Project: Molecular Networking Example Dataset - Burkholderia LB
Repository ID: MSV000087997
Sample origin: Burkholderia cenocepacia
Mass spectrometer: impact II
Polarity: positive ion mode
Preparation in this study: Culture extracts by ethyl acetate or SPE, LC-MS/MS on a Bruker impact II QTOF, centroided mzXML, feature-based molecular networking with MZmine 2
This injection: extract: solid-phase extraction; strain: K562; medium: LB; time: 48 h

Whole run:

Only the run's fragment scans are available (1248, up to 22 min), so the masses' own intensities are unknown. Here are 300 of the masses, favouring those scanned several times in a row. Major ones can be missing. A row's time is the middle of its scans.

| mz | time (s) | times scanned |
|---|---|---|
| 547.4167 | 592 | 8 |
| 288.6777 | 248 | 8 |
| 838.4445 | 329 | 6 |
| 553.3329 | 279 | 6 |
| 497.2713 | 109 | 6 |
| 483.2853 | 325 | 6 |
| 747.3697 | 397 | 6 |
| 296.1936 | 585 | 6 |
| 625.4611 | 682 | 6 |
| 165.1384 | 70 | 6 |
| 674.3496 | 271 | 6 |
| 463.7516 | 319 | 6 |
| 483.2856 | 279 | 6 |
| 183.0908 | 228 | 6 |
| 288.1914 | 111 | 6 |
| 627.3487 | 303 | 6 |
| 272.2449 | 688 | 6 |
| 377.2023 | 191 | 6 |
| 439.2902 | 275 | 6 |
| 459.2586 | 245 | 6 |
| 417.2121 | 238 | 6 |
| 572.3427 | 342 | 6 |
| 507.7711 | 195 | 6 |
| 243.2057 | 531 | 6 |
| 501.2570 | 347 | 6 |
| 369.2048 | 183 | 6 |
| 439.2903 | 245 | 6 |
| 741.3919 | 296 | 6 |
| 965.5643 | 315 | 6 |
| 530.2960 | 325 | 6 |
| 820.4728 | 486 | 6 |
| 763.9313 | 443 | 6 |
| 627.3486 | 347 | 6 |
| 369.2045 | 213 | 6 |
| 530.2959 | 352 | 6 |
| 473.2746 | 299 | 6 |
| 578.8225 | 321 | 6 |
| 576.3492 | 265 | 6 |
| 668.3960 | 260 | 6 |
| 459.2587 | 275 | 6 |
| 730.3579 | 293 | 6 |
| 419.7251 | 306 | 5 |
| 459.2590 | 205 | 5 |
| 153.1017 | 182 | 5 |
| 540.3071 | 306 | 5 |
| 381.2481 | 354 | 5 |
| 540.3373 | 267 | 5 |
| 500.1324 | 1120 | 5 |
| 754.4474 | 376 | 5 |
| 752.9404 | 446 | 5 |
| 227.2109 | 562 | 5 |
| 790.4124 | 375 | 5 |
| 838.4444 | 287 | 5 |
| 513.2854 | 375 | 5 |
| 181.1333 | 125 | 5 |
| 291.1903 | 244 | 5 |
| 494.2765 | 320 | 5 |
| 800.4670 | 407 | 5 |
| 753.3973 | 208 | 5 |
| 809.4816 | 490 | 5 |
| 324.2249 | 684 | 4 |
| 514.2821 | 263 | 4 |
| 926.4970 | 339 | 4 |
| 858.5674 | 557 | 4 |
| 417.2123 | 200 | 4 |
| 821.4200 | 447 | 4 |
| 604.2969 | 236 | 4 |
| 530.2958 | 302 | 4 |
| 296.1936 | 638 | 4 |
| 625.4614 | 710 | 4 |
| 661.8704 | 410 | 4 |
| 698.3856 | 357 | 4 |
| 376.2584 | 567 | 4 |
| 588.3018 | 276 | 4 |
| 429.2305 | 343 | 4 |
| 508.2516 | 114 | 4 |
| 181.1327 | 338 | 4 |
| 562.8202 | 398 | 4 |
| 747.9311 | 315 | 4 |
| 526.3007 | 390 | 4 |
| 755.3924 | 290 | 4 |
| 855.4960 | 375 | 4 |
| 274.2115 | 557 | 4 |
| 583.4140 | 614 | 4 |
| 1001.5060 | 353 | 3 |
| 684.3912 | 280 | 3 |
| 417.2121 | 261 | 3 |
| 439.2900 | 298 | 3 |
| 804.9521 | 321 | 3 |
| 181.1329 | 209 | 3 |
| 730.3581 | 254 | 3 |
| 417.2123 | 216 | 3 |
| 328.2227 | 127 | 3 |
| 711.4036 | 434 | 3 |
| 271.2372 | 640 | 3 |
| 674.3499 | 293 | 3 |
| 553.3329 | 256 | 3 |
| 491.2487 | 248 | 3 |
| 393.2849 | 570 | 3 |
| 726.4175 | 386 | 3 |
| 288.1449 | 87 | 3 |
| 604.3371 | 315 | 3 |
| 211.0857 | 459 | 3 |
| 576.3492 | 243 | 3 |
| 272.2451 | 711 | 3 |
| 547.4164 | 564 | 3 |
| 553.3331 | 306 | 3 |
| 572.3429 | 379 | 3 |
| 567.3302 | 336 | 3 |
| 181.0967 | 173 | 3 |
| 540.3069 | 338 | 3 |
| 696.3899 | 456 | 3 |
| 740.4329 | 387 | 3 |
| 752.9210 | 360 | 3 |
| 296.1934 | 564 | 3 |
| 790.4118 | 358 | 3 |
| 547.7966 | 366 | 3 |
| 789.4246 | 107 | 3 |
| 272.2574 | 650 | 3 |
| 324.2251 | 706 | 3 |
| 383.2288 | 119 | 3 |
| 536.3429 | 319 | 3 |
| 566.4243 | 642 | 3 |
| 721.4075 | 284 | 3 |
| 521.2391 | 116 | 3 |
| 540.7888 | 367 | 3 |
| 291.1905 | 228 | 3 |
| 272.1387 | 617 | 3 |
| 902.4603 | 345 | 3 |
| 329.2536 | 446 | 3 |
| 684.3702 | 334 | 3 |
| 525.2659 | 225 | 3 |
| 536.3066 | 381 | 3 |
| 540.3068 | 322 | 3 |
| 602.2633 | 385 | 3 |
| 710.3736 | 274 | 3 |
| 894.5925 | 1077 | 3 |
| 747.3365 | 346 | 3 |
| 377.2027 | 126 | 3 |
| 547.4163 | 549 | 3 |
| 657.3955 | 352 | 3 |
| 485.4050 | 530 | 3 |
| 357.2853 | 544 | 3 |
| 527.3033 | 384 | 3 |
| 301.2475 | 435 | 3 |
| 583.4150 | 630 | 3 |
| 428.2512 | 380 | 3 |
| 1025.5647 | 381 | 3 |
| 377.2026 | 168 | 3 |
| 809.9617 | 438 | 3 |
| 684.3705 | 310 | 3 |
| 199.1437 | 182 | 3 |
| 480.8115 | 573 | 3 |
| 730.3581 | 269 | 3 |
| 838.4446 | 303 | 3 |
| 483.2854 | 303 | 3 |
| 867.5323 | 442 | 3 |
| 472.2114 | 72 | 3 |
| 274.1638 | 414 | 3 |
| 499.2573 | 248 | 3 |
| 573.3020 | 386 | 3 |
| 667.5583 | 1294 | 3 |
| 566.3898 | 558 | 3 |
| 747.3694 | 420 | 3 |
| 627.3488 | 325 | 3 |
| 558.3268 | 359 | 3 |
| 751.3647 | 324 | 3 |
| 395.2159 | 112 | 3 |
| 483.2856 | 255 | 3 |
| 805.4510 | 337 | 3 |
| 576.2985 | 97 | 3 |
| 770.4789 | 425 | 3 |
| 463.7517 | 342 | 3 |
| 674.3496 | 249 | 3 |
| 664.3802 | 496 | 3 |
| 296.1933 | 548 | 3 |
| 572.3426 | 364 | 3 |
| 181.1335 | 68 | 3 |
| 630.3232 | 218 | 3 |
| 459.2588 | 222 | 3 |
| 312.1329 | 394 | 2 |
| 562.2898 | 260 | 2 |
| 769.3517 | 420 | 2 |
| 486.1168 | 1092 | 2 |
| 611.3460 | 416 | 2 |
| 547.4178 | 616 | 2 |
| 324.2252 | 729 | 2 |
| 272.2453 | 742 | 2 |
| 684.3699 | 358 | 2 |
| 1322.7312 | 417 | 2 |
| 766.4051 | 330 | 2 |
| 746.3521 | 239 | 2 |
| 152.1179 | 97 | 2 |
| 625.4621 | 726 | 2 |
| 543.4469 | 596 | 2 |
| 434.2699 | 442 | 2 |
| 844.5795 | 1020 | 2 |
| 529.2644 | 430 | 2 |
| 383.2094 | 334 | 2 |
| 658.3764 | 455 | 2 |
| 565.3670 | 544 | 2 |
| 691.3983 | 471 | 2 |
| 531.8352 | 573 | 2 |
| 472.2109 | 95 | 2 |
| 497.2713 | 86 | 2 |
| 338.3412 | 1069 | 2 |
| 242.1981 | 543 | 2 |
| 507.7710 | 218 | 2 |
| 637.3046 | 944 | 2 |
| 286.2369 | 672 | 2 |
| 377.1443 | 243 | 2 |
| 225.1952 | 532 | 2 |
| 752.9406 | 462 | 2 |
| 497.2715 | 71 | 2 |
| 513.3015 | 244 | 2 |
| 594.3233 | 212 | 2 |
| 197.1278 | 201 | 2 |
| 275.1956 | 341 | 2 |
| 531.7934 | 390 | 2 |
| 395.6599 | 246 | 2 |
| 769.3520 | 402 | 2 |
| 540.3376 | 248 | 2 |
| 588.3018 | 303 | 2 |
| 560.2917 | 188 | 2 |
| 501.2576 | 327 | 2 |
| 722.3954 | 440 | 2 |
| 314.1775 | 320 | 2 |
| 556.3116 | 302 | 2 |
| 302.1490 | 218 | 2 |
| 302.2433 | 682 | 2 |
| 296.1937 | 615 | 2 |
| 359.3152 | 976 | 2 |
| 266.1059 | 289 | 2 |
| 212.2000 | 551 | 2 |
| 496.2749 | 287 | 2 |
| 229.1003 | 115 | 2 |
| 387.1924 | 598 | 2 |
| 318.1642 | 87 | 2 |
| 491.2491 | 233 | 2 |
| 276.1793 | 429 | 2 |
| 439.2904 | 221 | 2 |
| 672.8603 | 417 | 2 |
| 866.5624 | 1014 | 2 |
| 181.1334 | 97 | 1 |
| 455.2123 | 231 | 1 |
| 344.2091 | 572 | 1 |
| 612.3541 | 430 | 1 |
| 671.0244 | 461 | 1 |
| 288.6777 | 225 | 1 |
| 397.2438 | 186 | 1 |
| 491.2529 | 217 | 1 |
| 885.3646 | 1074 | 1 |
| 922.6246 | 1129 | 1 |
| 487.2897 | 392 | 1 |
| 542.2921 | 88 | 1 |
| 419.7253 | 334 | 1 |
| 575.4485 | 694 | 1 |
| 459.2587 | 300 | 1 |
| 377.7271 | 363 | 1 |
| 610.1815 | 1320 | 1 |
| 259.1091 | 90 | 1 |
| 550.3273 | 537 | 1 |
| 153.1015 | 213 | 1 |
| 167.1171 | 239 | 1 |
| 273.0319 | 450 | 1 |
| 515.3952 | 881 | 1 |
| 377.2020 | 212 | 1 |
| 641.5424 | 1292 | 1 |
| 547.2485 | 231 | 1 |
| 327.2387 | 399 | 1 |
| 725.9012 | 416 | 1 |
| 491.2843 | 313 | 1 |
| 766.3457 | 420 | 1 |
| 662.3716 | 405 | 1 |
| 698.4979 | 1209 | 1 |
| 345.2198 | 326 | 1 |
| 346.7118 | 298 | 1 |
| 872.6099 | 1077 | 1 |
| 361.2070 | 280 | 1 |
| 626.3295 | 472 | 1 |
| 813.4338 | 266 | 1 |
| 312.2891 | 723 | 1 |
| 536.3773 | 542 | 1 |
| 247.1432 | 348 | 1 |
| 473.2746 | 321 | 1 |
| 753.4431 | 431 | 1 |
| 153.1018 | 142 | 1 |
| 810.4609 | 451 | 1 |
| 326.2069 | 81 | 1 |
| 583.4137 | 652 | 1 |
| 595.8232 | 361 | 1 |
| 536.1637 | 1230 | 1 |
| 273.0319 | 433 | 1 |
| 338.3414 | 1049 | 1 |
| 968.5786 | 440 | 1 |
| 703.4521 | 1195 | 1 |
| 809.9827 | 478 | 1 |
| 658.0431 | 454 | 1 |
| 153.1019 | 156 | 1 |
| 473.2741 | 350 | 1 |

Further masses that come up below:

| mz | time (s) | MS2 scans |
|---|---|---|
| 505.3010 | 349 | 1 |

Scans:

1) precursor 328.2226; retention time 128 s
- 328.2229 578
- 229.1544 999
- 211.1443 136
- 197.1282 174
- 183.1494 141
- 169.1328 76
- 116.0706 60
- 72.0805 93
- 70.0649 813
Tentatively Diprotin B, CC(C)CC(NC(=O)C1CCCN1C(=O)C(N)C(C)C)C(=O)O or a related isomer (C16H29N3O4, [M+H]+). Estimated probability 0.52.
Assigned peaks: 328.2229 precursor; 229.1544 C11H21N2O3+ loss of C5H9NO; 211.1443 C11H19N2O2+; 197.1282 C10H17N2O2+; 183.1494 C10H19N2O+; 169.1328 C9H17N2O+; 116.0706 C5H10NO2+; 72.0805 C4H10N+; 70.0649 C4H8N+
Structure candidates for C16H29N3O4 [M+H]+, most likely first: Diprotin B, CC(C)CC(NC(=O)C1CCCN1C(=O)C(N)C(C)C)C(=O)O 0.30; CCC(C)C(NC(=O)C1CCCN1C(=O)C(N)C(C)C)C(=O)O 0.11; other 0.59

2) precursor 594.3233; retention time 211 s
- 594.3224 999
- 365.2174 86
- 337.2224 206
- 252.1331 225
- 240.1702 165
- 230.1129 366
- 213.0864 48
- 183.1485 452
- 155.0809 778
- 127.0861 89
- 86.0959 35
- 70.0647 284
Tentatively CCC(C)C(NC(=O)C1CCCN1C(=O)CNC(=O)C1CCCN1)C(=O)N1CCCC1C(=O)NC(CC(N)=O)C(=O)O or a related isomer (C27H43N7O8, [M+H]+). Estimated probability 0.68.
Assigned peaks: 594.3224 precursor; 252.1331 C12H18N3O3+; 240.1702 C12H22N3O2+; 183.1485 C10H19N2O+; 155.0809 C7H11N2O2+; 127.0861 C6H11N2O+; 86.0959 C5H12N+; 70.0647 C4H8N+

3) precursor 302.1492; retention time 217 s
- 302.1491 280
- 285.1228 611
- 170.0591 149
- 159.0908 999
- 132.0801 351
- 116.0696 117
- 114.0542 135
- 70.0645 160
[M+H]+ of C16H19N3O3: trp-pro, NC(Cc1c[nH]c2ccccc12)C(=O)N1CCCC1C(=O)O, or an isomer much like it. Estimated probability 0.93. Class: Carboxylic acids and derivatives.
Assigned peaks: 302.1491 precursor; 285.1228 C16H17N2O3+ loss of NH3; 170.0591 C11H8NO+; 159.0908 C10H11N2+; 132.0801 C9H10N+; 116.0696 C5H10NO2+; 114.0542 C5H8NO2+; 70.0645 C4H8N+

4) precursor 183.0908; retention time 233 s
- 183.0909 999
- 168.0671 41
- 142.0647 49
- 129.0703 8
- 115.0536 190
[M+H]+ of C12H10N2: Harman, Cc1nccc2c1[nH]c1ccccc12. Estimated probability 0.92.
Assigned peaks: 183.0909 precursor; 142.0647 C10H8N+ loss of C2H3N; 129.0703 C10H9+ loss of C2H2N2; 115.0536 C9H7+ loss of C3H4N2
Structure candidates for C12H10N2 [M+H]+, most likely first: Harman, Cc1nccc2c1[nH]c1ccccc12 0.92; other 0.08

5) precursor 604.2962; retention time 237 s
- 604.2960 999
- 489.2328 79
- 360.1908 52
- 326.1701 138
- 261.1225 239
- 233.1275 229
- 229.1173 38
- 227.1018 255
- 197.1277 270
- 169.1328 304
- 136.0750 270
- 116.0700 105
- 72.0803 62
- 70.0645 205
[M+H]+ of C29H41N5O9; probably beta-casochemotide-1, CC(C)C(NC(=O)C1CCCN1C(=O)C(N)Cc1ccc(O)cc1)C(=O)NC(CCC(=O)O)C(=O)N1CCCC1C(=O)O or a near isomer. Estimated probability 0.78.
Assigned peaks: 604.2960 precursor; 489.2328 C24H33N4O7+; 261.1225 C14H17N2O3+; 233.1275 C13H17N2O2+; 229.1173 C10H17N2O4+; 227.1018 C10H15N2O4+; 197.1277 C10H17N2O2+; 169.1328 C9H17N2O+; 136.0750 C8H10NO+; 116.0700 C5H10NO2+; 72.0803 C4H10N+; 70.0645 C4H8N+

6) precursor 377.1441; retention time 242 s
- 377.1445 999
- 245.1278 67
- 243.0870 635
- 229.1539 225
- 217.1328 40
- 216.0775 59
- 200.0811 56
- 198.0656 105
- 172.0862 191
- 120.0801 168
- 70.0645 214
[M+H]+ of C17H20N4O6. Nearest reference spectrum Riboflavin, Cc1cc2nc3c(=O)[nH]c(=O)nc-3n(CC(O)C(O)C(O)CO)c2cc1C; the fit is partial, so an isomer is as likely.
Assigned peaks: 377.1445 precursor; 200.0811 C11H10N3O+; 198.0656 C11H8N3O+; 172.0862 C10H10N3+

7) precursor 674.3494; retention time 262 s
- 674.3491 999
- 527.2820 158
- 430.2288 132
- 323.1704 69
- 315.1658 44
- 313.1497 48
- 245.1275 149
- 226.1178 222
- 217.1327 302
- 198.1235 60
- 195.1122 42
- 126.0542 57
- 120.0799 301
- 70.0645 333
[M+H]+ of C32H47N7O9; probably CC(C)C(NC(=O)C(CO)NC(=O)C(CCC(N)=O)NC(=O)C1CCCN1C(=O)C1CCCN1C(=O)C(N)Cc1ccccc1)C(=O)O or a near isomer. Estimated probability 0.76.
Assigned peaks: 674.3491 precursor; 245.1275 C14H17N2O2+; 226.1178 C10H16N3O3+; 217.1327 C13H17N2O+; 198.1235 C9H16N3O2+; 195.1122 C10H15N2O2+; 126.0542 C6H8NO2+; 120.0799 C8H10N+; 70.0645 C4H8N+

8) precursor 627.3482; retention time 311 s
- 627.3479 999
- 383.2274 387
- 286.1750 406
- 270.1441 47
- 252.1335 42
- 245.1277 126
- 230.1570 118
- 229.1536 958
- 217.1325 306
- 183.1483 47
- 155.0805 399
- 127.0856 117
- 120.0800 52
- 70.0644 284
[M+H]+ of C32H46N6O7; probably Isoleucine, L-prolyl-phenylalanyl-prolylglycyl-prolyl-, CCC(C)C(NC(=O)C1CCCN1C(=O)CNC(=O)C1CCCN1C(=O)C(Cc1ccccc1)NC(=O)C1CCCN1)C(=O)O or a near isomer. Estimated probability 0.71. Class: Polypeptides.
Assigned peaks: 627.3479 precursor; 286.1750 C13H24N3O4+; 270.1441 C12H20N3O4+; 252.1335 C12H18N3O3+; 245.1277 C14H17N2O2+; 229.1536 C11H21N2O3+; 217.1325 C13H17N2O+; 183.1483 C10H19N2O+; 155.0805 C7H11N2O2+; 127.0856 C6H11N2O+; 120.0800 C8H10N+; 70.0644 C4H8N+

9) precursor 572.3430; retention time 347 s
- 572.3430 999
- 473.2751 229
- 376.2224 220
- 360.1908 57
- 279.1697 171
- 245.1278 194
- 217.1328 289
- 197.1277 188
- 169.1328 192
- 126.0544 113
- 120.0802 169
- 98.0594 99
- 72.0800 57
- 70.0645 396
Tentatively CC(C)CC(NC(=O)C(Cc1ccccc1)NC(=O)C1CCCN1C(=O)C1CCCN1C(=O)C(N)C(C)C)C(=O)O or a related isomer (C30H45N5O6, [M+H]+). Estimated probability 0.62.
Assigned peaks: 572.3430 precursor; 473.2751 C25H37N4O5+ loss of C5H9NO; 360.1908 C19H26N3O4+; 279.1697 C15H23N2O3+; 245.1278 C14H17N2O2+; 217.1328 C13H17N2O+; 197.1277 C10H17N2O2+; 169.1328 C9H17N2O+; 126.0544 C6H8NO2+; 120.0802 C8H10N+; 98.0594 C5H8NO+; 72.0800 C4H10N+; 70.0645 C4H8N+

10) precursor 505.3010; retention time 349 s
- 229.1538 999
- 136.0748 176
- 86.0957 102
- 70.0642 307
Tentatively CCC(C)C(NC(=O)C1CCCN1C(=O)C(NC(=O)C(N)Cc1ccc(O)cc1)C(C)CC)C(=O)O or a related isomer (C26H40N4O6, [M+H]+). Estimated probability 0.53.
Assigned peaks: 229.1538 C11H21N2O3+; 136.0748 C8H10NO+; 86.0957 C5H12N+; 70.0642 C4H8N+

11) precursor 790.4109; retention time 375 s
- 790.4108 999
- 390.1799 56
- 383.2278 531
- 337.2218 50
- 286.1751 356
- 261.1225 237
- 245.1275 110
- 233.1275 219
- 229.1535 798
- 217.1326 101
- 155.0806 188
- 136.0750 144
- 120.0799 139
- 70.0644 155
[M+H]+ of C41H55N7O9; probably CCC(C)C(NC(=O)C1CCCN1C(=O)CNC(=O)C1CCCN1C(=O)C(Cc1ccccc1)NC(=O)C1CCCN1C(=O)C(N)Cc1ccc(O)cc1)C(=O)O or a near isomer. Estimated probability 0.73.
Assigned peaks: 790.4108 precursor; 261.1225 C14H17N2O3+; 245.1275 C14H17N2O2+; 233.1275 C13H17N2O2+; 229.1535 C11H21N2O3+; 217.1326 C13H17N2O+; 155.0806 C7H11N2O2+; 136.0750 C8H10NO+; 120.0799 C8H10N+; 70.0644 C4H8N+

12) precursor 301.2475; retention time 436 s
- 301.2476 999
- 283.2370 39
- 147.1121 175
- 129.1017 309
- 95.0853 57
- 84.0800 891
Tentative: Lys-C10:0 (C16H32N2O3, [M+H]+), CCCCCCCCCC(=O)NC(CCCCN)C(=O)O, or a close isomer. The isomer C10:0 N-Acyl Lysine (CCCCCCCCCC(=O)NCCCCC(N)C(=O)O) fits about as well.
Assigned peaks: 301.2476 precursor; 283.2370 C16H31N2O2+ loss of H2O; 147.1121 C6H15N2O2+; 129.1017 C6H13N2O+; 95.0853 C7H11+; 84.0800 C5H10N+

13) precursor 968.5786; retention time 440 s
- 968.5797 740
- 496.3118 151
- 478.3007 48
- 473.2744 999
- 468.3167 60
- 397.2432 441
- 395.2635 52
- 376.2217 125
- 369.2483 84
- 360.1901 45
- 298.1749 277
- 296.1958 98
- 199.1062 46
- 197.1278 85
Tentatively CC(C)CC(NC(=O)C(Cc1ccccc1)NC(=O)C1CCCN1C(=O)C1CCCN1C(=O)C(NC(=O)C(NC(=O)C(NC(=O)C1CCCN1C(=O)C(N)C(C)O)C(C)C)C(C)C)C(C)C)C(=O)O or a related isomer (C49H77N9O11, [M+H]+). Estimated probability 0.51.
Assigned peaks: 968.5797 precursor; 199.1062 C9H15N2O3+; 197.1278 C10H17N2O2+
Structure candidates for C49H77N9O11 [M+H]+, most likely first: CC(C)CC(NC(=O)C(Cc1ccccc1)NC(=O)C1CCCN1C(=O)C1CCCN1C(=O)C(NC(=O)C(NC(=O)C(NC(=O)C1CCCN1C(=O)C(N)C(C)O)C(C)C)C(C)C)C(C)C)C(=O)O 0.29; other 0.71

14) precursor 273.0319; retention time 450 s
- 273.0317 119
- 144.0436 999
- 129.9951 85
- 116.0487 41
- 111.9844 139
Likely Indolokine A5, O=C(O)c1csc(C(=O)c2c[nH]c3ccccc23)n1 (C13H8N2O3S, [M+H]+). Estimated probability 0.74.
Assigned peaks: 273.0317 precursor; 144.0436 C9H6NO+; 129.9951 C4H4NO2S+; 116.0487 C8H6N+; 111.9844 C4H2NOS+
Structure candidates for C13H8N2O3S [M+H]+, most likely first: Indolokine A5, O=C(O)c1csc(C(=O)c2c[nH]c3ccccc23)n1 0.74; 1H-indole-3-carbonyl 1,3-thiazole-4-carboxylate, O=C(OC(=O)c1c[nH]c2ccccc12)c1cscn1 0.03; other 0.23

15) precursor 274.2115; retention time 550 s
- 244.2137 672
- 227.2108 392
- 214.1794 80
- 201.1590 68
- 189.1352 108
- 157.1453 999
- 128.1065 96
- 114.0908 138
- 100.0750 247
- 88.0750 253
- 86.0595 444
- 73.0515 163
[M+H]+, C13H27N3O3, CCCCCCCC(=O)NCC(C(C)C)[N+]([O-])=NO, Fragin [level 2].
Assigned peaks: 214.1794 C12H24NO2+ loss of CH4N2O; 201.1590 C10H21N2O2+ loss of C3H7NO; 128.1065 C7H14NO+; 114.0908 C6H12NO+; 100.0750 C5H10NO+; 88.0750 C4H10NO+; 86.0595 C4H8NO+

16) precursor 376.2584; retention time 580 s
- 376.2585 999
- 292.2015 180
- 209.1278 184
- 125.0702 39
Likely CC(C)(C)C(=O)Nc1cc(NC(=O)C(C)(C)C)cc(NC(=O)C(C)(C)C)c1 (C21H33N3O3, [M+H]+). Estimated probability 0.70.
Assigned peaks: 376.2585 precursor; 209.1278 C11H17N2O2+; 125.0702 C6H9N2O+
Structure candidates for C21H33N3O3 [M+H]+, most likely first: CC(C)(C)C(=O)Nc1cc(NC(=O)C(C)(C)C)cc(NC(=O)C(C)(C)C)c1 0.70; other 0.30

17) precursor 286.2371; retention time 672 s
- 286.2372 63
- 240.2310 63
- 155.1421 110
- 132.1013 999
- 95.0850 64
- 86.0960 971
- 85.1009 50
Tentatively 2-(decanoylamino)hexanoic acid, CCCCCCCCCC(=O)NC(CCCC)C(=O)O or a related isomer (C16H31NO3, [M+H]+). Estimated probability 0.51.
Assigned peaks: 286.2372 precursor; 240.2310 C15H30NO+ loss of CH2O2; 155.1421 C10H19O+; 132.1013 C6H14NO2+; 95.0850 C7H11+; 86.0960 C5H12N+; 85.1009 C6H13+

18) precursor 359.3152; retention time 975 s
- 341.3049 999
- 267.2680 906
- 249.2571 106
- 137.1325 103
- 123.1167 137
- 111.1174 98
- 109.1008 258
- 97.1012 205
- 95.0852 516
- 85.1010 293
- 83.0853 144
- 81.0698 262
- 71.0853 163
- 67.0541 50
Level 3: C21H42O4 | [M+H]+ | MG 18:0 or isomer. Branching and the place of the chain on the backbone are not determined.
Assigned peaks: 341.3049 C21H41O3+ loss of H2O; 267.2680 C18H35O+ loss of C3H8O3; 249.2571 C18H33+; 137.1325 C10H17+; 123.1167 C9H15+; 111.1174 C8H15+; 109.1008 C8H13+; 97.1012 C7H13+; 95.0852 C7H11+; 85.1010 C6H13+; 83.0853 C6H11+; 81.0698 C6H9+; 71.0853 C5H11+; 67.0541 C5H7+

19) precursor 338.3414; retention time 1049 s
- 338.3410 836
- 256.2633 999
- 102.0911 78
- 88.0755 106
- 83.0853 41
[M+H]+ of C22H43NO; probably N-cyclohexylhexadecanamide, CCCCCCCCCCCCCCCC(=O)NC1CCCCC1 or a near isomer. Estimated probability 0.74.
Assigned peaks: 338.3410 precursor; 256.2633 C16H34NO+ loss of C6H10; 102.0911 C5H12NO+; 88.0755 C4H10NO+; 83.0853 C6H11+

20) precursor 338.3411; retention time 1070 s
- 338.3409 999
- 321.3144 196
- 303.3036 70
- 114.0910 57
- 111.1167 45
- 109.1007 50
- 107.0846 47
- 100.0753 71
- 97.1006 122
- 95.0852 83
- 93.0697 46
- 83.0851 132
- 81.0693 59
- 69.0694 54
[M+H]+ of C22H43NO. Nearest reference: FA 22:1 amide; the fit is partial. Double-bond position and branching are not determined.
Assigned peaks: 338.3409 precursor; 321.3144 C22H41O+ loss of NH3; 303.3036 C22H39+ loss of H2O + NH3; 114.0910 C6H12NO+; 111.1167 C8H15+; 109.1007 C8H13+; 107.0846 C8H11+; 100.0753 C5H10NO+; 97.1006 C7H13+; 95.0852 C7H11+; 93.0697 C7H9+; 83.0851 C6H11+; 81.0693 C6H9+; 69.0694 C5H9+

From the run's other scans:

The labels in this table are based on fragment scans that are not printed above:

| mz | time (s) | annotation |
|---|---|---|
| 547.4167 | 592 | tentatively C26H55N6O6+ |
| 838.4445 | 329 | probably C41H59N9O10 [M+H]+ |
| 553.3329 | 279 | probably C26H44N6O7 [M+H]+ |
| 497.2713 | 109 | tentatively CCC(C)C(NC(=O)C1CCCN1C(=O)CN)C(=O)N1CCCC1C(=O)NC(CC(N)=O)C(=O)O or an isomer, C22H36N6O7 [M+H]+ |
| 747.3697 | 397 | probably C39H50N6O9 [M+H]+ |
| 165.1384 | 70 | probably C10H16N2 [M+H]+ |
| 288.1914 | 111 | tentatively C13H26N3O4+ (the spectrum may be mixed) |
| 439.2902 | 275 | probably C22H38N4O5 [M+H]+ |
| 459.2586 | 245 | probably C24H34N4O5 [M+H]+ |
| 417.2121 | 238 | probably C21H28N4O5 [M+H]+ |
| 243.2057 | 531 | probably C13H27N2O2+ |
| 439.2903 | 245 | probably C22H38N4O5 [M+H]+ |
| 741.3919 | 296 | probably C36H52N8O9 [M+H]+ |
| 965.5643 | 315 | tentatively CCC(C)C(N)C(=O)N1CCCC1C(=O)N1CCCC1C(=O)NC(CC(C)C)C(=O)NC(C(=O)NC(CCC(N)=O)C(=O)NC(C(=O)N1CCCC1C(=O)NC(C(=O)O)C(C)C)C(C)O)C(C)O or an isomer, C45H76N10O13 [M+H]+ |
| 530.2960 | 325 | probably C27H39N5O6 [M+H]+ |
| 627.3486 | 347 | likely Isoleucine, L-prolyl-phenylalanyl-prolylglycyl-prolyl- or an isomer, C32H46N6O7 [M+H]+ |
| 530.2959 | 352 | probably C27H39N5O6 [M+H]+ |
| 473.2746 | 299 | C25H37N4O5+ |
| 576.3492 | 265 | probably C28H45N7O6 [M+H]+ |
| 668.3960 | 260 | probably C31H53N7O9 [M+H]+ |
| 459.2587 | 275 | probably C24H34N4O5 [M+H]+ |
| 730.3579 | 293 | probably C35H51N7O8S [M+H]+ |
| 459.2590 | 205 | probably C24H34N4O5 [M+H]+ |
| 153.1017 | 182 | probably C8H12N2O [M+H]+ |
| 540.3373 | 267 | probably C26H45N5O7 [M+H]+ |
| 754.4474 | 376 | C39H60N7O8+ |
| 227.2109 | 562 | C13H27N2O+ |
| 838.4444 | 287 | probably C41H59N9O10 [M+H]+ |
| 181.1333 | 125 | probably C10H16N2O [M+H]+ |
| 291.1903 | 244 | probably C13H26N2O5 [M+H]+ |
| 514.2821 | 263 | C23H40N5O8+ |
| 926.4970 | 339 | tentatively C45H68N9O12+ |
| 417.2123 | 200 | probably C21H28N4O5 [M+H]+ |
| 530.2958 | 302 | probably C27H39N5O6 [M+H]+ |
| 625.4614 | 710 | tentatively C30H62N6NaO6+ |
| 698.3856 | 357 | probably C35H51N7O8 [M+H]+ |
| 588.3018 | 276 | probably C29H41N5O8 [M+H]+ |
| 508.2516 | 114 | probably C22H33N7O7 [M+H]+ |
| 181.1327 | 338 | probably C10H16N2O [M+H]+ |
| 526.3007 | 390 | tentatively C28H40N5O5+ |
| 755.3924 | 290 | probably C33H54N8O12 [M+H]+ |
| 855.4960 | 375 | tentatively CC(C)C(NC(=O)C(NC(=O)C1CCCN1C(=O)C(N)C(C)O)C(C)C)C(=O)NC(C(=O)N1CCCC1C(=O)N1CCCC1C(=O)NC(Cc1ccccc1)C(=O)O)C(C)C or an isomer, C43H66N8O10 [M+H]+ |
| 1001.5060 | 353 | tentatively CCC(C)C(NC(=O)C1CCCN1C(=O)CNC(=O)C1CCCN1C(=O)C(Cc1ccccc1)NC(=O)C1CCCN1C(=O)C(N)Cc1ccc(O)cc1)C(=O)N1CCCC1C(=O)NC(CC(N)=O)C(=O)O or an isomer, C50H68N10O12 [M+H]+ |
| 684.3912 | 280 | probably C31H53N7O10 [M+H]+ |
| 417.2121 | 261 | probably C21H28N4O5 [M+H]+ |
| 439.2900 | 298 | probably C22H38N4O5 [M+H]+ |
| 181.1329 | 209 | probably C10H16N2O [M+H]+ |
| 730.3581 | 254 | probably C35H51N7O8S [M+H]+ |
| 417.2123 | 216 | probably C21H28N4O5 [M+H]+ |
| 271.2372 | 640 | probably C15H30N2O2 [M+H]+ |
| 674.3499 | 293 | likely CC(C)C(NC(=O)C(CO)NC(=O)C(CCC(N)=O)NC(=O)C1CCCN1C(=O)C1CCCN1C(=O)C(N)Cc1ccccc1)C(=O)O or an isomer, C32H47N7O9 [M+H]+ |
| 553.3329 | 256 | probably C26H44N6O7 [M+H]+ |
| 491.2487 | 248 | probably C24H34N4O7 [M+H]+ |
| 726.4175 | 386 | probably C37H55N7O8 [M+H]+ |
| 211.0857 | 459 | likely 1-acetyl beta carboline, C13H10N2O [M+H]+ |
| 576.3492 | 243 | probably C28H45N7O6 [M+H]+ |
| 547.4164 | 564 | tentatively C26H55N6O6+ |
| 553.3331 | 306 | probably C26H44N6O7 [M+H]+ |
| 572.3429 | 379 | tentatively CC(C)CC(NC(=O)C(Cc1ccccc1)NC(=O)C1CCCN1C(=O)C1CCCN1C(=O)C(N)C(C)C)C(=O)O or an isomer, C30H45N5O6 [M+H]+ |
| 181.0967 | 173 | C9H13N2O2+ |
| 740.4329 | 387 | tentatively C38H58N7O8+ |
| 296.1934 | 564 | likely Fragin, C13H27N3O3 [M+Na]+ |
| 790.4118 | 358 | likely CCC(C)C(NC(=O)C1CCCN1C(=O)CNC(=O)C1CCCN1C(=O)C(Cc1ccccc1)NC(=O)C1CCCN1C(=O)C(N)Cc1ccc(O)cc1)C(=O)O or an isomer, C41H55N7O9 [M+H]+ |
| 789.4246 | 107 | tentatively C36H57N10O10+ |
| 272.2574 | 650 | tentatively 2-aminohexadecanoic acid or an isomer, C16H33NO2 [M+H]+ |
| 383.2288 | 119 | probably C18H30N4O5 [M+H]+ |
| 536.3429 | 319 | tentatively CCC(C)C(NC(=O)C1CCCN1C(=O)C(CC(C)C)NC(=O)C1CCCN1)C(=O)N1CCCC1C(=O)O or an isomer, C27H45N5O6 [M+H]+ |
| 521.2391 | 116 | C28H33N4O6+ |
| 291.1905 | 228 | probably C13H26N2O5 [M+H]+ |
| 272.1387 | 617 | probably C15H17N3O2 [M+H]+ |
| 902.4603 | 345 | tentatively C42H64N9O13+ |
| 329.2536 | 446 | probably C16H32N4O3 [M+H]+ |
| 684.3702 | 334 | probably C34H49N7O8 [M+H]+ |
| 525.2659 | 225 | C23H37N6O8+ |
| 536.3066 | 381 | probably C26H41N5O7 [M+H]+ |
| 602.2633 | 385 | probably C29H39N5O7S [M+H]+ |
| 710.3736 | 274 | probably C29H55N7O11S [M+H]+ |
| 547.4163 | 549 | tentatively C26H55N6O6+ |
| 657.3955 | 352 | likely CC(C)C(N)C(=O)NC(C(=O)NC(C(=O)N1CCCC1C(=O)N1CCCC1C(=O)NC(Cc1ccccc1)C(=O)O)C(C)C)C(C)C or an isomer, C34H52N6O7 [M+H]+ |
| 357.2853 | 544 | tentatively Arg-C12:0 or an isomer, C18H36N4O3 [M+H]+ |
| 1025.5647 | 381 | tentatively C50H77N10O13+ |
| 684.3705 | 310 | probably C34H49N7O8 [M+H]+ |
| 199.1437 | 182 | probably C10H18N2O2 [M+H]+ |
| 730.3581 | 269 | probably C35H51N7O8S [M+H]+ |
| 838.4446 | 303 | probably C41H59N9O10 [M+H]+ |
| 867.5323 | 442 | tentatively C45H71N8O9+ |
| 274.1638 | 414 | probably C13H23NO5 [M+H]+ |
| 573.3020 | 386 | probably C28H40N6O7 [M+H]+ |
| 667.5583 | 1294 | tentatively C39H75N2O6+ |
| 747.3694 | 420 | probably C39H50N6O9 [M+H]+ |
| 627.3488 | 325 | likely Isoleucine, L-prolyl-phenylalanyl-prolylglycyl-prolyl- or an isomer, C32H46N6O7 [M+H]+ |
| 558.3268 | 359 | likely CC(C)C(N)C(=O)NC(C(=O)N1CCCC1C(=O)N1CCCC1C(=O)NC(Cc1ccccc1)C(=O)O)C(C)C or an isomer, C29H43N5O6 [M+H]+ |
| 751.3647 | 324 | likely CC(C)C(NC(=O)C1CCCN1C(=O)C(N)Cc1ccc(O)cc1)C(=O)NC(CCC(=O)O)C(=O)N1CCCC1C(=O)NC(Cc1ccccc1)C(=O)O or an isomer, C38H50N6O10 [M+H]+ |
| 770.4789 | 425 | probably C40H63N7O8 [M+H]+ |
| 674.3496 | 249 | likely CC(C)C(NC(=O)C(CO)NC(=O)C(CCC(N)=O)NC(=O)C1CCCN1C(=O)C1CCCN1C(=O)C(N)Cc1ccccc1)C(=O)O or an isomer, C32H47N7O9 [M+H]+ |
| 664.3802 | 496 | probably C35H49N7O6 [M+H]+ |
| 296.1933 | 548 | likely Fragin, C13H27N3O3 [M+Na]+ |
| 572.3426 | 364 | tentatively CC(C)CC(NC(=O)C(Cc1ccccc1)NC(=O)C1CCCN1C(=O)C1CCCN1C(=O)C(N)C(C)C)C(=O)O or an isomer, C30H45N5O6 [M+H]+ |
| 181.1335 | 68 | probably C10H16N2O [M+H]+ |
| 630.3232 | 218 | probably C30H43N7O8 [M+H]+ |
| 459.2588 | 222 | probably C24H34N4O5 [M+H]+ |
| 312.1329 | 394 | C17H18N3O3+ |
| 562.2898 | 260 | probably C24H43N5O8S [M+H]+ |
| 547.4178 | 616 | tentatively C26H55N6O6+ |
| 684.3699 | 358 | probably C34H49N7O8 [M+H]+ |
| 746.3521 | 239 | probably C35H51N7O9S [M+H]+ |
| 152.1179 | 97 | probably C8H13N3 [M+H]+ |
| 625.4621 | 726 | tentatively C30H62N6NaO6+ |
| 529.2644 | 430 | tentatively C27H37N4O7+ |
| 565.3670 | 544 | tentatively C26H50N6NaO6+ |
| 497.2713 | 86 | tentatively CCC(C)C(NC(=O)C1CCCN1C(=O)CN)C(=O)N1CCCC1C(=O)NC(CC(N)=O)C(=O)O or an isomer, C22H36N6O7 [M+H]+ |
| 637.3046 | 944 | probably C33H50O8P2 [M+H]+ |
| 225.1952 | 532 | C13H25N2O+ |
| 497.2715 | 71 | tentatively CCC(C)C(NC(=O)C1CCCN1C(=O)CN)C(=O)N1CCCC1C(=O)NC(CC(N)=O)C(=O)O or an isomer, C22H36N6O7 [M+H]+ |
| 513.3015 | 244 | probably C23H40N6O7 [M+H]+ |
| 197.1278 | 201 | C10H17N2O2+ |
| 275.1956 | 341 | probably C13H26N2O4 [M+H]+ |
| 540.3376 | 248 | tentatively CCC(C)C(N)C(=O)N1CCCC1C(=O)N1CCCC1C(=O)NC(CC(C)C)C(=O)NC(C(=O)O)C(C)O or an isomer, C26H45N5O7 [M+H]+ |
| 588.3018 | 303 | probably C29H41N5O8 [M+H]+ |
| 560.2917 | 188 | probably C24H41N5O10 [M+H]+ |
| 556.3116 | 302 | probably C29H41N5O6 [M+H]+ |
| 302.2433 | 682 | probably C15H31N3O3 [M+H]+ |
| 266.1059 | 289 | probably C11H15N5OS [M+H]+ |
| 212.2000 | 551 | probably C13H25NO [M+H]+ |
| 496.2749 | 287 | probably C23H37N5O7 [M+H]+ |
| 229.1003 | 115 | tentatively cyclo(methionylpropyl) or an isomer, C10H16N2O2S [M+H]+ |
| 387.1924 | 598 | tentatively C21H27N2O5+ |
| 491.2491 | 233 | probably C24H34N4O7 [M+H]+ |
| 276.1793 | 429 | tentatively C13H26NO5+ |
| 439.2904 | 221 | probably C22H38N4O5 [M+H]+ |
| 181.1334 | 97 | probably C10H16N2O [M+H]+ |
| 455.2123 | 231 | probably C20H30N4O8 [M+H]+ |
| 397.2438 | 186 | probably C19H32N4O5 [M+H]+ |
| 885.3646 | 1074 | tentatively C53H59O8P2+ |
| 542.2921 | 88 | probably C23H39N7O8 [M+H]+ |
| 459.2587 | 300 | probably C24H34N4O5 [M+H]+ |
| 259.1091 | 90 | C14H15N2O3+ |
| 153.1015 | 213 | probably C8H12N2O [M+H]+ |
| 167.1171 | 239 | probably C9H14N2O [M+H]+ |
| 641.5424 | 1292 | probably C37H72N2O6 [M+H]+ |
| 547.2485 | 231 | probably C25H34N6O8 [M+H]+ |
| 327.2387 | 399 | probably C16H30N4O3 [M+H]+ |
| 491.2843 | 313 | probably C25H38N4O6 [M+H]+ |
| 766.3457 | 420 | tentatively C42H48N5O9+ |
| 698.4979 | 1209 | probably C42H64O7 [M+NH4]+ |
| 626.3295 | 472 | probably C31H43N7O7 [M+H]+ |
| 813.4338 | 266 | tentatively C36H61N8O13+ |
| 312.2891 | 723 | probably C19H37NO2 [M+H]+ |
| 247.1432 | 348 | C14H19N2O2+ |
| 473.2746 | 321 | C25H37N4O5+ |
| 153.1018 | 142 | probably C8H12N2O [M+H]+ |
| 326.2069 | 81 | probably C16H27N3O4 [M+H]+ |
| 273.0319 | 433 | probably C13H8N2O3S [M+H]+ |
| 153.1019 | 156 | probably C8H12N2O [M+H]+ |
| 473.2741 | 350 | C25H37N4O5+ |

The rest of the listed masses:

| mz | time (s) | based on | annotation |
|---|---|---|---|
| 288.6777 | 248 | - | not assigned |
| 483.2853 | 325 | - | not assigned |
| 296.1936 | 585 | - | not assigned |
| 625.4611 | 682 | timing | probably [2M+Na]+ of the molecule that gives 302.2433 (C15H31N3O3) |
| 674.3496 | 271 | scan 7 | likely CC(C)C(NC(=O)C(CO)NC(=O)C(CCC(N)=O)NC(=O)C1CCCN1C(=O)C1CCCN1C(=O)C(N)Cc1ccccc1)C(=O)O or an isomer, C32H47N7O9 [M+H]+ |
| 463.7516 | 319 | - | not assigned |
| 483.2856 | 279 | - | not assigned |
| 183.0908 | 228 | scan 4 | Harman, C12H10N2 [M+H]+ |
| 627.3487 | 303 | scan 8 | likely Isoleucine, L-prolyl-phenylalanyl-prolylglycyl-prolyl- or an isomer, C32H46N6O7 [M+H]+ |
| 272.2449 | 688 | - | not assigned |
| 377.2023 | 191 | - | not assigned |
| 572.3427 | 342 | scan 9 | tentatively CC(C)CC(NC(=O)C(Cc1ccccc1)NC(=O)C1CCCN1C(=O)C1CCCN1C(=O)C(N)C(C)C)C(=O)O or an isomer, C30H45N5O6 [M+H]+ |
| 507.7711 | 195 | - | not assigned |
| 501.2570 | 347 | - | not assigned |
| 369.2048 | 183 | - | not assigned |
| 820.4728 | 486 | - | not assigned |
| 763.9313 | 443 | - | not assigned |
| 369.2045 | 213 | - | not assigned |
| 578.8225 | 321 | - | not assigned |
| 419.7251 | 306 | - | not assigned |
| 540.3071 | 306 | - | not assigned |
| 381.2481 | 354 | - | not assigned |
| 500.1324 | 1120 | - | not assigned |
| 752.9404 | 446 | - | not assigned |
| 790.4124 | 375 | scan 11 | likely CCC(C)C(NC(=O)C1CCCN1C(=O)CNC(=O)C1CCCN1C(=O)C(Cc1ccccc1)NC(=O)C1CCCN1C(=O)C(N)Cc1ccc(O)cc1)C(=O)O or an isomer, C41H55N7O9 [M+H]+ |
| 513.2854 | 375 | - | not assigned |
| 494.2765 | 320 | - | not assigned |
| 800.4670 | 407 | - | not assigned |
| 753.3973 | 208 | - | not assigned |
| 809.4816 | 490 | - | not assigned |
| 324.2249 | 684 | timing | probably [M+Na]+ of the molecule that gives 302.2433 (C15H31N3O3) |
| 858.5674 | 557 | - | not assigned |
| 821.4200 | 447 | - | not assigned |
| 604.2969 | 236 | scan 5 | likely beta-casochemotide-1 or an isomer, C29H41N5O9 [M+H]+ |
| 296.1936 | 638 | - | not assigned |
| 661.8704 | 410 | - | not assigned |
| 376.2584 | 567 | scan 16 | likely CC(C)(C)C(=O)Nc1cc(NC(=O)C(C)(C)C)cc(NC(=O)C(C)(C)C)c1, C21H33N3O3 [M+H]+, usually a lab contaminant |
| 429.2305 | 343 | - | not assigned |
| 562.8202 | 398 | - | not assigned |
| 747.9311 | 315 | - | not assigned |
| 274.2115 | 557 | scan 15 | putatively Fragin, C13H27N3O3 [M+H]+ |
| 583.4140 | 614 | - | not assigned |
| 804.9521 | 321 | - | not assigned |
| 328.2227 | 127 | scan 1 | tentatively Diprotin B or an isomer, C16H29N3O4 [M+H]+ |
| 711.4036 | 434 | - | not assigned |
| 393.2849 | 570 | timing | probably [M+NH4]+ of the molecule that gives 376.2584 (C21H33N3O3), usually a lab contaminant |
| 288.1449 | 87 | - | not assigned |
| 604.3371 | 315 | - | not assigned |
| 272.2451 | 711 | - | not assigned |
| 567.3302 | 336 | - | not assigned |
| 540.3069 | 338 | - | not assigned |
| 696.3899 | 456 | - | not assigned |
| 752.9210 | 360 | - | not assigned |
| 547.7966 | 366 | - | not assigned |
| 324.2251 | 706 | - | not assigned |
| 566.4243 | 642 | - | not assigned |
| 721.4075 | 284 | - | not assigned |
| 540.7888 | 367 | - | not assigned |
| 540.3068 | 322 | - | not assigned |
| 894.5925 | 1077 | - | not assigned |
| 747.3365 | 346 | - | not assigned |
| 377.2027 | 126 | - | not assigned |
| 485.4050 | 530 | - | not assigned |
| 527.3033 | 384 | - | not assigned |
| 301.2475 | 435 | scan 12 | tentatively Lys-C10:0 or an isomer, C16H32N2O3 [M+H]+ |
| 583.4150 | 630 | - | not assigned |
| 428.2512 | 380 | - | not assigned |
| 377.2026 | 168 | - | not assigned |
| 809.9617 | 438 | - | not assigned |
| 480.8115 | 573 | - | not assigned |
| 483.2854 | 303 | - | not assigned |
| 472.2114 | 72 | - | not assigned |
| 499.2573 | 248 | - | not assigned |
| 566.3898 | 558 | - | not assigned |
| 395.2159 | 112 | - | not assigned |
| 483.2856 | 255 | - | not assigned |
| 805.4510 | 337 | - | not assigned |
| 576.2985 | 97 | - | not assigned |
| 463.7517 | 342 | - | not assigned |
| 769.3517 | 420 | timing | probably [M+Na]+ of the molecule that gives 747.3694 (C39H50N6O9) |
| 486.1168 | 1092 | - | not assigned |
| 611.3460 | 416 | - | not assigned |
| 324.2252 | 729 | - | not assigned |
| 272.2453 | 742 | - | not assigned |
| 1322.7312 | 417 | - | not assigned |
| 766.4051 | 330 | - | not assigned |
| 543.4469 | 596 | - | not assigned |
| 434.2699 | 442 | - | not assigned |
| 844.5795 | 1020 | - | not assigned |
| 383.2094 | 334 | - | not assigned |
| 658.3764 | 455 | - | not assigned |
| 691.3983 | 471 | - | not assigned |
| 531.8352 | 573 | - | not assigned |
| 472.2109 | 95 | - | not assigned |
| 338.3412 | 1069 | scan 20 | tentatively FA 22:1 amide or an isomer, C22H43NO [M+H]+, usually a lab contaminant |
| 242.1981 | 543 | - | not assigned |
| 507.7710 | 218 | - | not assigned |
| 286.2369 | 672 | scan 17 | tentatively 2-(decanoylamino)hexanoic acid or an isomer, C16H31NO3 [M+H]+ |
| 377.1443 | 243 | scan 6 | tentatively Riboflavin or an isomer, C17H20N4O6 [M+H]+ |
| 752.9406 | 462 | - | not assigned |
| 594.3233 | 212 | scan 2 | tentatively CCC(C)C(NC(=O)C1CCCN1C(=O)CNC(=O)C1CCCN1)C(=O)N1CCCC1C(=O)NC(CC(N)=O)C(=O)O or an isomer, C27H43N7O8 [M+H]+ |
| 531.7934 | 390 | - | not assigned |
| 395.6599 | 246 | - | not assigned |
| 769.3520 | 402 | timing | probably [M+Na]+ of the molecule that gives 747.3697 (C39H50N6O9) |
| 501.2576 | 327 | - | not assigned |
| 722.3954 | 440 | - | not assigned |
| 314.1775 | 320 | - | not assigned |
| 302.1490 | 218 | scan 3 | trp-pro or an isomer, C16H19N3O3 [M+H]+ |
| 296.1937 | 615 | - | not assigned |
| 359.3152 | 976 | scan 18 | tentatively MG 18:0 or an isomer, C21H42O4 [M+H]+ |
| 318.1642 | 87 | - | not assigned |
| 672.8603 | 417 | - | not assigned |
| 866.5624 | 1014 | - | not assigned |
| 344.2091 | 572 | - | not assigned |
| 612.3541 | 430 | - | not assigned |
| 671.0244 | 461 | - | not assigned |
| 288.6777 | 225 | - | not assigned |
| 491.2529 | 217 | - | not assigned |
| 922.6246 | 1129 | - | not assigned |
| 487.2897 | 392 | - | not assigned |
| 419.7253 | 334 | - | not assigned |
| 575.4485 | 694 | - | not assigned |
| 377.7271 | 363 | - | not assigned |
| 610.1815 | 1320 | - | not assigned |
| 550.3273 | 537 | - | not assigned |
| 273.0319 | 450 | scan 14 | likely Indolokine A5, C13H8N2O3S [M+H]+ |
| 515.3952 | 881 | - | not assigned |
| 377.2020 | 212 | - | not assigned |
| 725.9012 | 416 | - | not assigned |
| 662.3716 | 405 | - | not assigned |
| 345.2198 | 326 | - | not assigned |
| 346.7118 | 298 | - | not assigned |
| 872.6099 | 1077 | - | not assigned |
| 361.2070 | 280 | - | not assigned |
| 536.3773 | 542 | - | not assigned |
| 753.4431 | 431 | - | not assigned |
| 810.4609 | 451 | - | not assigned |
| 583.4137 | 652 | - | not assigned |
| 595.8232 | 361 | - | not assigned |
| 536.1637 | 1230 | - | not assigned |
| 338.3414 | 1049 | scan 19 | likely N-cyclohexylhexadecanamide or an isomer, C22H43NO [M+H]+, usually a lab contaminant |
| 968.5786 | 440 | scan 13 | tentatively CC(C)CC(NC(=O)C(Cc1ccccc1)NC(=O)C1CCCN1C(=O)C1CCCN1C(=O)C(NC(=O)C(NC(=O)C(NC(=O)C1CCCN1C(=O)C(N)C(C)O)C(C)C)C(C)C)C(C)C)C(=O)O or an isomer, C49H77N9O11 [M+H]+ |
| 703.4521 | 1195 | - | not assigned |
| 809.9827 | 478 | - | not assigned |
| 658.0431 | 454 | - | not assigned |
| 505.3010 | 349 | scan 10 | tentatively CCC(C)C(NC(=O)C1CCCN1C(=O)C(NC(=O)C(N)Cc1ccc(O)cc1)C(C)CC)C(=O)O or an isomer, C26H40N4O6 [M+H]+ |

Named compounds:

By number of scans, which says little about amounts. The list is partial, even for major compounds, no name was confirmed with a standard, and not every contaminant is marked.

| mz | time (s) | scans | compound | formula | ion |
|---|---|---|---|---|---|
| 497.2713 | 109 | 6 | tentatively CCC(C)C(NC(=O)C1CCCN1C(=O)CN)C(=O)N1CCCC1C(=O)NC(CC(N)=O)C(=O)O or an isomer | C22H36N6O7 | [M+H]+ |
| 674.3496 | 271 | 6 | likely CC(C)C(NC(=O)C(CO)NC(=O)C(CCC(N)=O)NC(=O)C1CCCN1C(=O)C1CCCN1C(=O)C(N)Cc1ccccc1)C(=O)O or an isomer | C32H47N7O9 | [M+H]+ |
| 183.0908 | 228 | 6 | Harman | C12H10N2 | [M+H]+ |
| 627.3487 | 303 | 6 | likely Isoleucine, L-prolyl-phenylalanyl-prolylglycyl-prolyl- or an isomer | C32H46N6O7 | [M+H]+ |
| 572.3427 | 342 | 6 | tentatively CC(C)CC(NC(=O)C(Cc1ccccc1)NC(=O)C1CCCN1C(=O)C1CCCN1C(=O)C(N)C(C)C)C(=O)O or an isomer | C30H45N5O6 | [M+H]+ |
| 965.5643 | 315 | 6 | tentatively CCC(C)C(N)C(=O)N1CCCC1C(=O)N1CCCC1C(=O)NC(CC(C)C)C(=O)NC(C(=O)NC(CCC(N)=O)C(=O)NC(C(=O)N1CCCC1C(=O)NC(C(=O)O)C(C)C)C(C)O)C(C)O or an isomer | C45H76N10O13 | [M+H]+ |
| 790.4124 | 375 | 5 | likely CCC(C)C(NC(=O)C1CCCN1C(=O)CNC(=O)C1CCCN1C(=O)C(Cc1ccccc1)NC(=O)C1CCCN1C(=O)C(N)Cc1ccc(O)cc1)C(=O)O or an isomer | C41H55N7O9 | [M+H]+ |
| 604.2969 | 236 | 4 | likely beta-casochemotide-1 or an isomer | C29H41N5O9 | [M+H]+ |
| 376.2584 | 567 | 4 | likely CC(C)(C)C(=O)Nc1cc(NC(=O)C(C)(C)C)cc(NC(=O)C(C)(C)C)c1, usually a lab contaminant | C21H33N3O3 | [M+H]+ |
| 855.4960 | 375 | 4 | tentatively CC(C)C(NC(=O)C(NC(=O)C1CCCN1C(=O)C(N)C(C)O)C(C)C)C(=O)NC(C(=O)N1CCCC1C(=O)N1CCCC1C(=O)NC(Cc1ccccc1)C(=O)O)C(C)C or an isomer | C43H66N8O10 | [M+H]+ |
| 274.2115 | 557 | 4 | putatively Fragin | C13H27N3O3 | [M+H]+ |
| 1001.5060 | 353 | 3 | tentatively CCC(C)C(NC(=O)C1CCCN1C(=O)CNC(=O)C1CCCN1C(=O)C(Cc1ccccc1)NC(=O)C1CCCN1C(=O)C(N)Cc1ccc(O)cc1)C(=O)N1CCCC1C(=O)NC(CC(N)=O)C(=O)O or an isomer | C50H68N10O12 | [M+H]+ |
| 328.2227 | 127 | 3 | tentatively Diprotin B or an isomer | C16H29N3O4 | [M+H]+ |
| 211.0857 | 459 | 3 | likely 1-acetyl beta carboline | C13H10N2O | [M+H]+ |
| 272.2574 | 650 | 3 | tentatively 2-aminohexadecanoic acid or an isomer | C16H33NO2 | [M+H]+ |
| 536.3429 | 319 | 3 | tentatively CCC(C)C(NC(=O)C1CCCN1C(=O)C(CC(C)C)NC(=O)C1CCCN1)C(=O)N1CCCC1C(=O)O or an isomer | C27H45N5O6 | [M+H]+ |
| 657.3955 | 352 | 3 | likely CC(C)C(N)C(=O)NC(C(=O)NC(C(=O)N1CCCC1C(=O)N1CCCC1C(=O)NC(Cc1ccccc1)C(=O)O)C(C)C)C(C)C or an isomer | C34H52N6O7 | [M+H]+ |
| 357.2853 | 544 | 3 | tentatively Arg-C12:0 or an isomer | C18H36N4O3 | [M+H]+ |
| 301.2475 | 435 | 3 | tentatively Lys-C10:0 or an isomer | C16H32N2O3 | [M+H]+ |
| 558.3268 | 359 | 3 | likely CC(C)C(N)C(=O)NC(C(=O)N1CCCC1C(=O)N1CCCC1C(=O)NC(Cc1ccccc1)C(=O)O)C(C)C or an isomer | C29H43N5O6 | [M+H]+ |
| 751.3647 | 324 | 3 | likely CC(C)C(NC(=O)C1CCCN1C(=O)C(N)Cc1ccc(O)cc1)C(=O)NC(CCC(=O)O)C(=O)N1CCCC1C(=O)NC(Cc1ccccc1)C(=O)O or an isomer | C38H50N6O10 | [M+H]+ |
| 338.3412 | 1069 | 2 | tentatively FA 22:1 amide or an isomer, usually a lab contaminant | C22H43NO | [M+H]+ |
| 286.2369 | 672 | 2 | tentatively 2-(decanoylamino)hexanoic acid or an isomer | C16H31NO3 | [M+H]+ |
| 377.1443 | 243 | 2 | tentatively Riboflavin or an isomer | C17H20N4O6 | [M+H]+ |
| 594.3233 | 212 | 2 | tentatively CCC(C)C(NC(=O)C1CCCN1C(=O)CNC(=O)C1CCCN1)C(=O)N1CCCC1C(=O)NC(CC(N)=O)C(=O)O or an isomer | C27H43N7O8 | [M+H]+ |
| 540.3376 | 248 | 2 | tentatively CCC(C)C(N)C(=O)N1CCCC1C(=O)N1CCCC1C(=O)NC(CC(C)C)C(=O)NC(C(=O)O)C(C)O or an isomer | C26H45N5O7 | [M+H]+ |
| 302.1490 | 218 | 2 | trp-pro or an isomer | C16H19N3O3 | [M+H]+ |
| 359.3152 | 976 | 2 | tentatively MG 18:0 or an isomer | C21H42O4 | [M+H]+ |
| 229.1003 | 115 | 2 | tentatively cyclo(methionylpropyl) or an isomer | C10H16N2O2S | [M+H]+ |
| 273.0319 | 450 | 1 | likely Indolokine A5 | C13H8N2O3S | [M+H]+ |
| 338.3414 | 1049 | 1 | likely N-cyclohexylhexadecanamide or an isomer, usually a lab contaminant | C22H43NO | [M+H]+ |
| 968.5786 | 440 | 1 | tentatively CC(C)CC(NC(=O)C(Cc1ccccc1)NC(=O)C1CCCN1C(=O)C1CCCN1C(=O)C(NC(=O)C(NC(=O)C(NC(=O)C1CCCN1C(=O)C(N)C(C)O)C(C)C)C(C)C)C(C)C)C(=O)O or an isomer | C49H77N9O11 | [M+H]+ |
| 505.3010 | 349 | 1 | tentatively CCC(C)C(NC(=O)C1CCCN1C(=O)C(NC(=O)C(N)Cc1ccc(O)cc1)C(C)CC)C(=O)O or an isomer | C26H40N4O6 | [M+H]+ |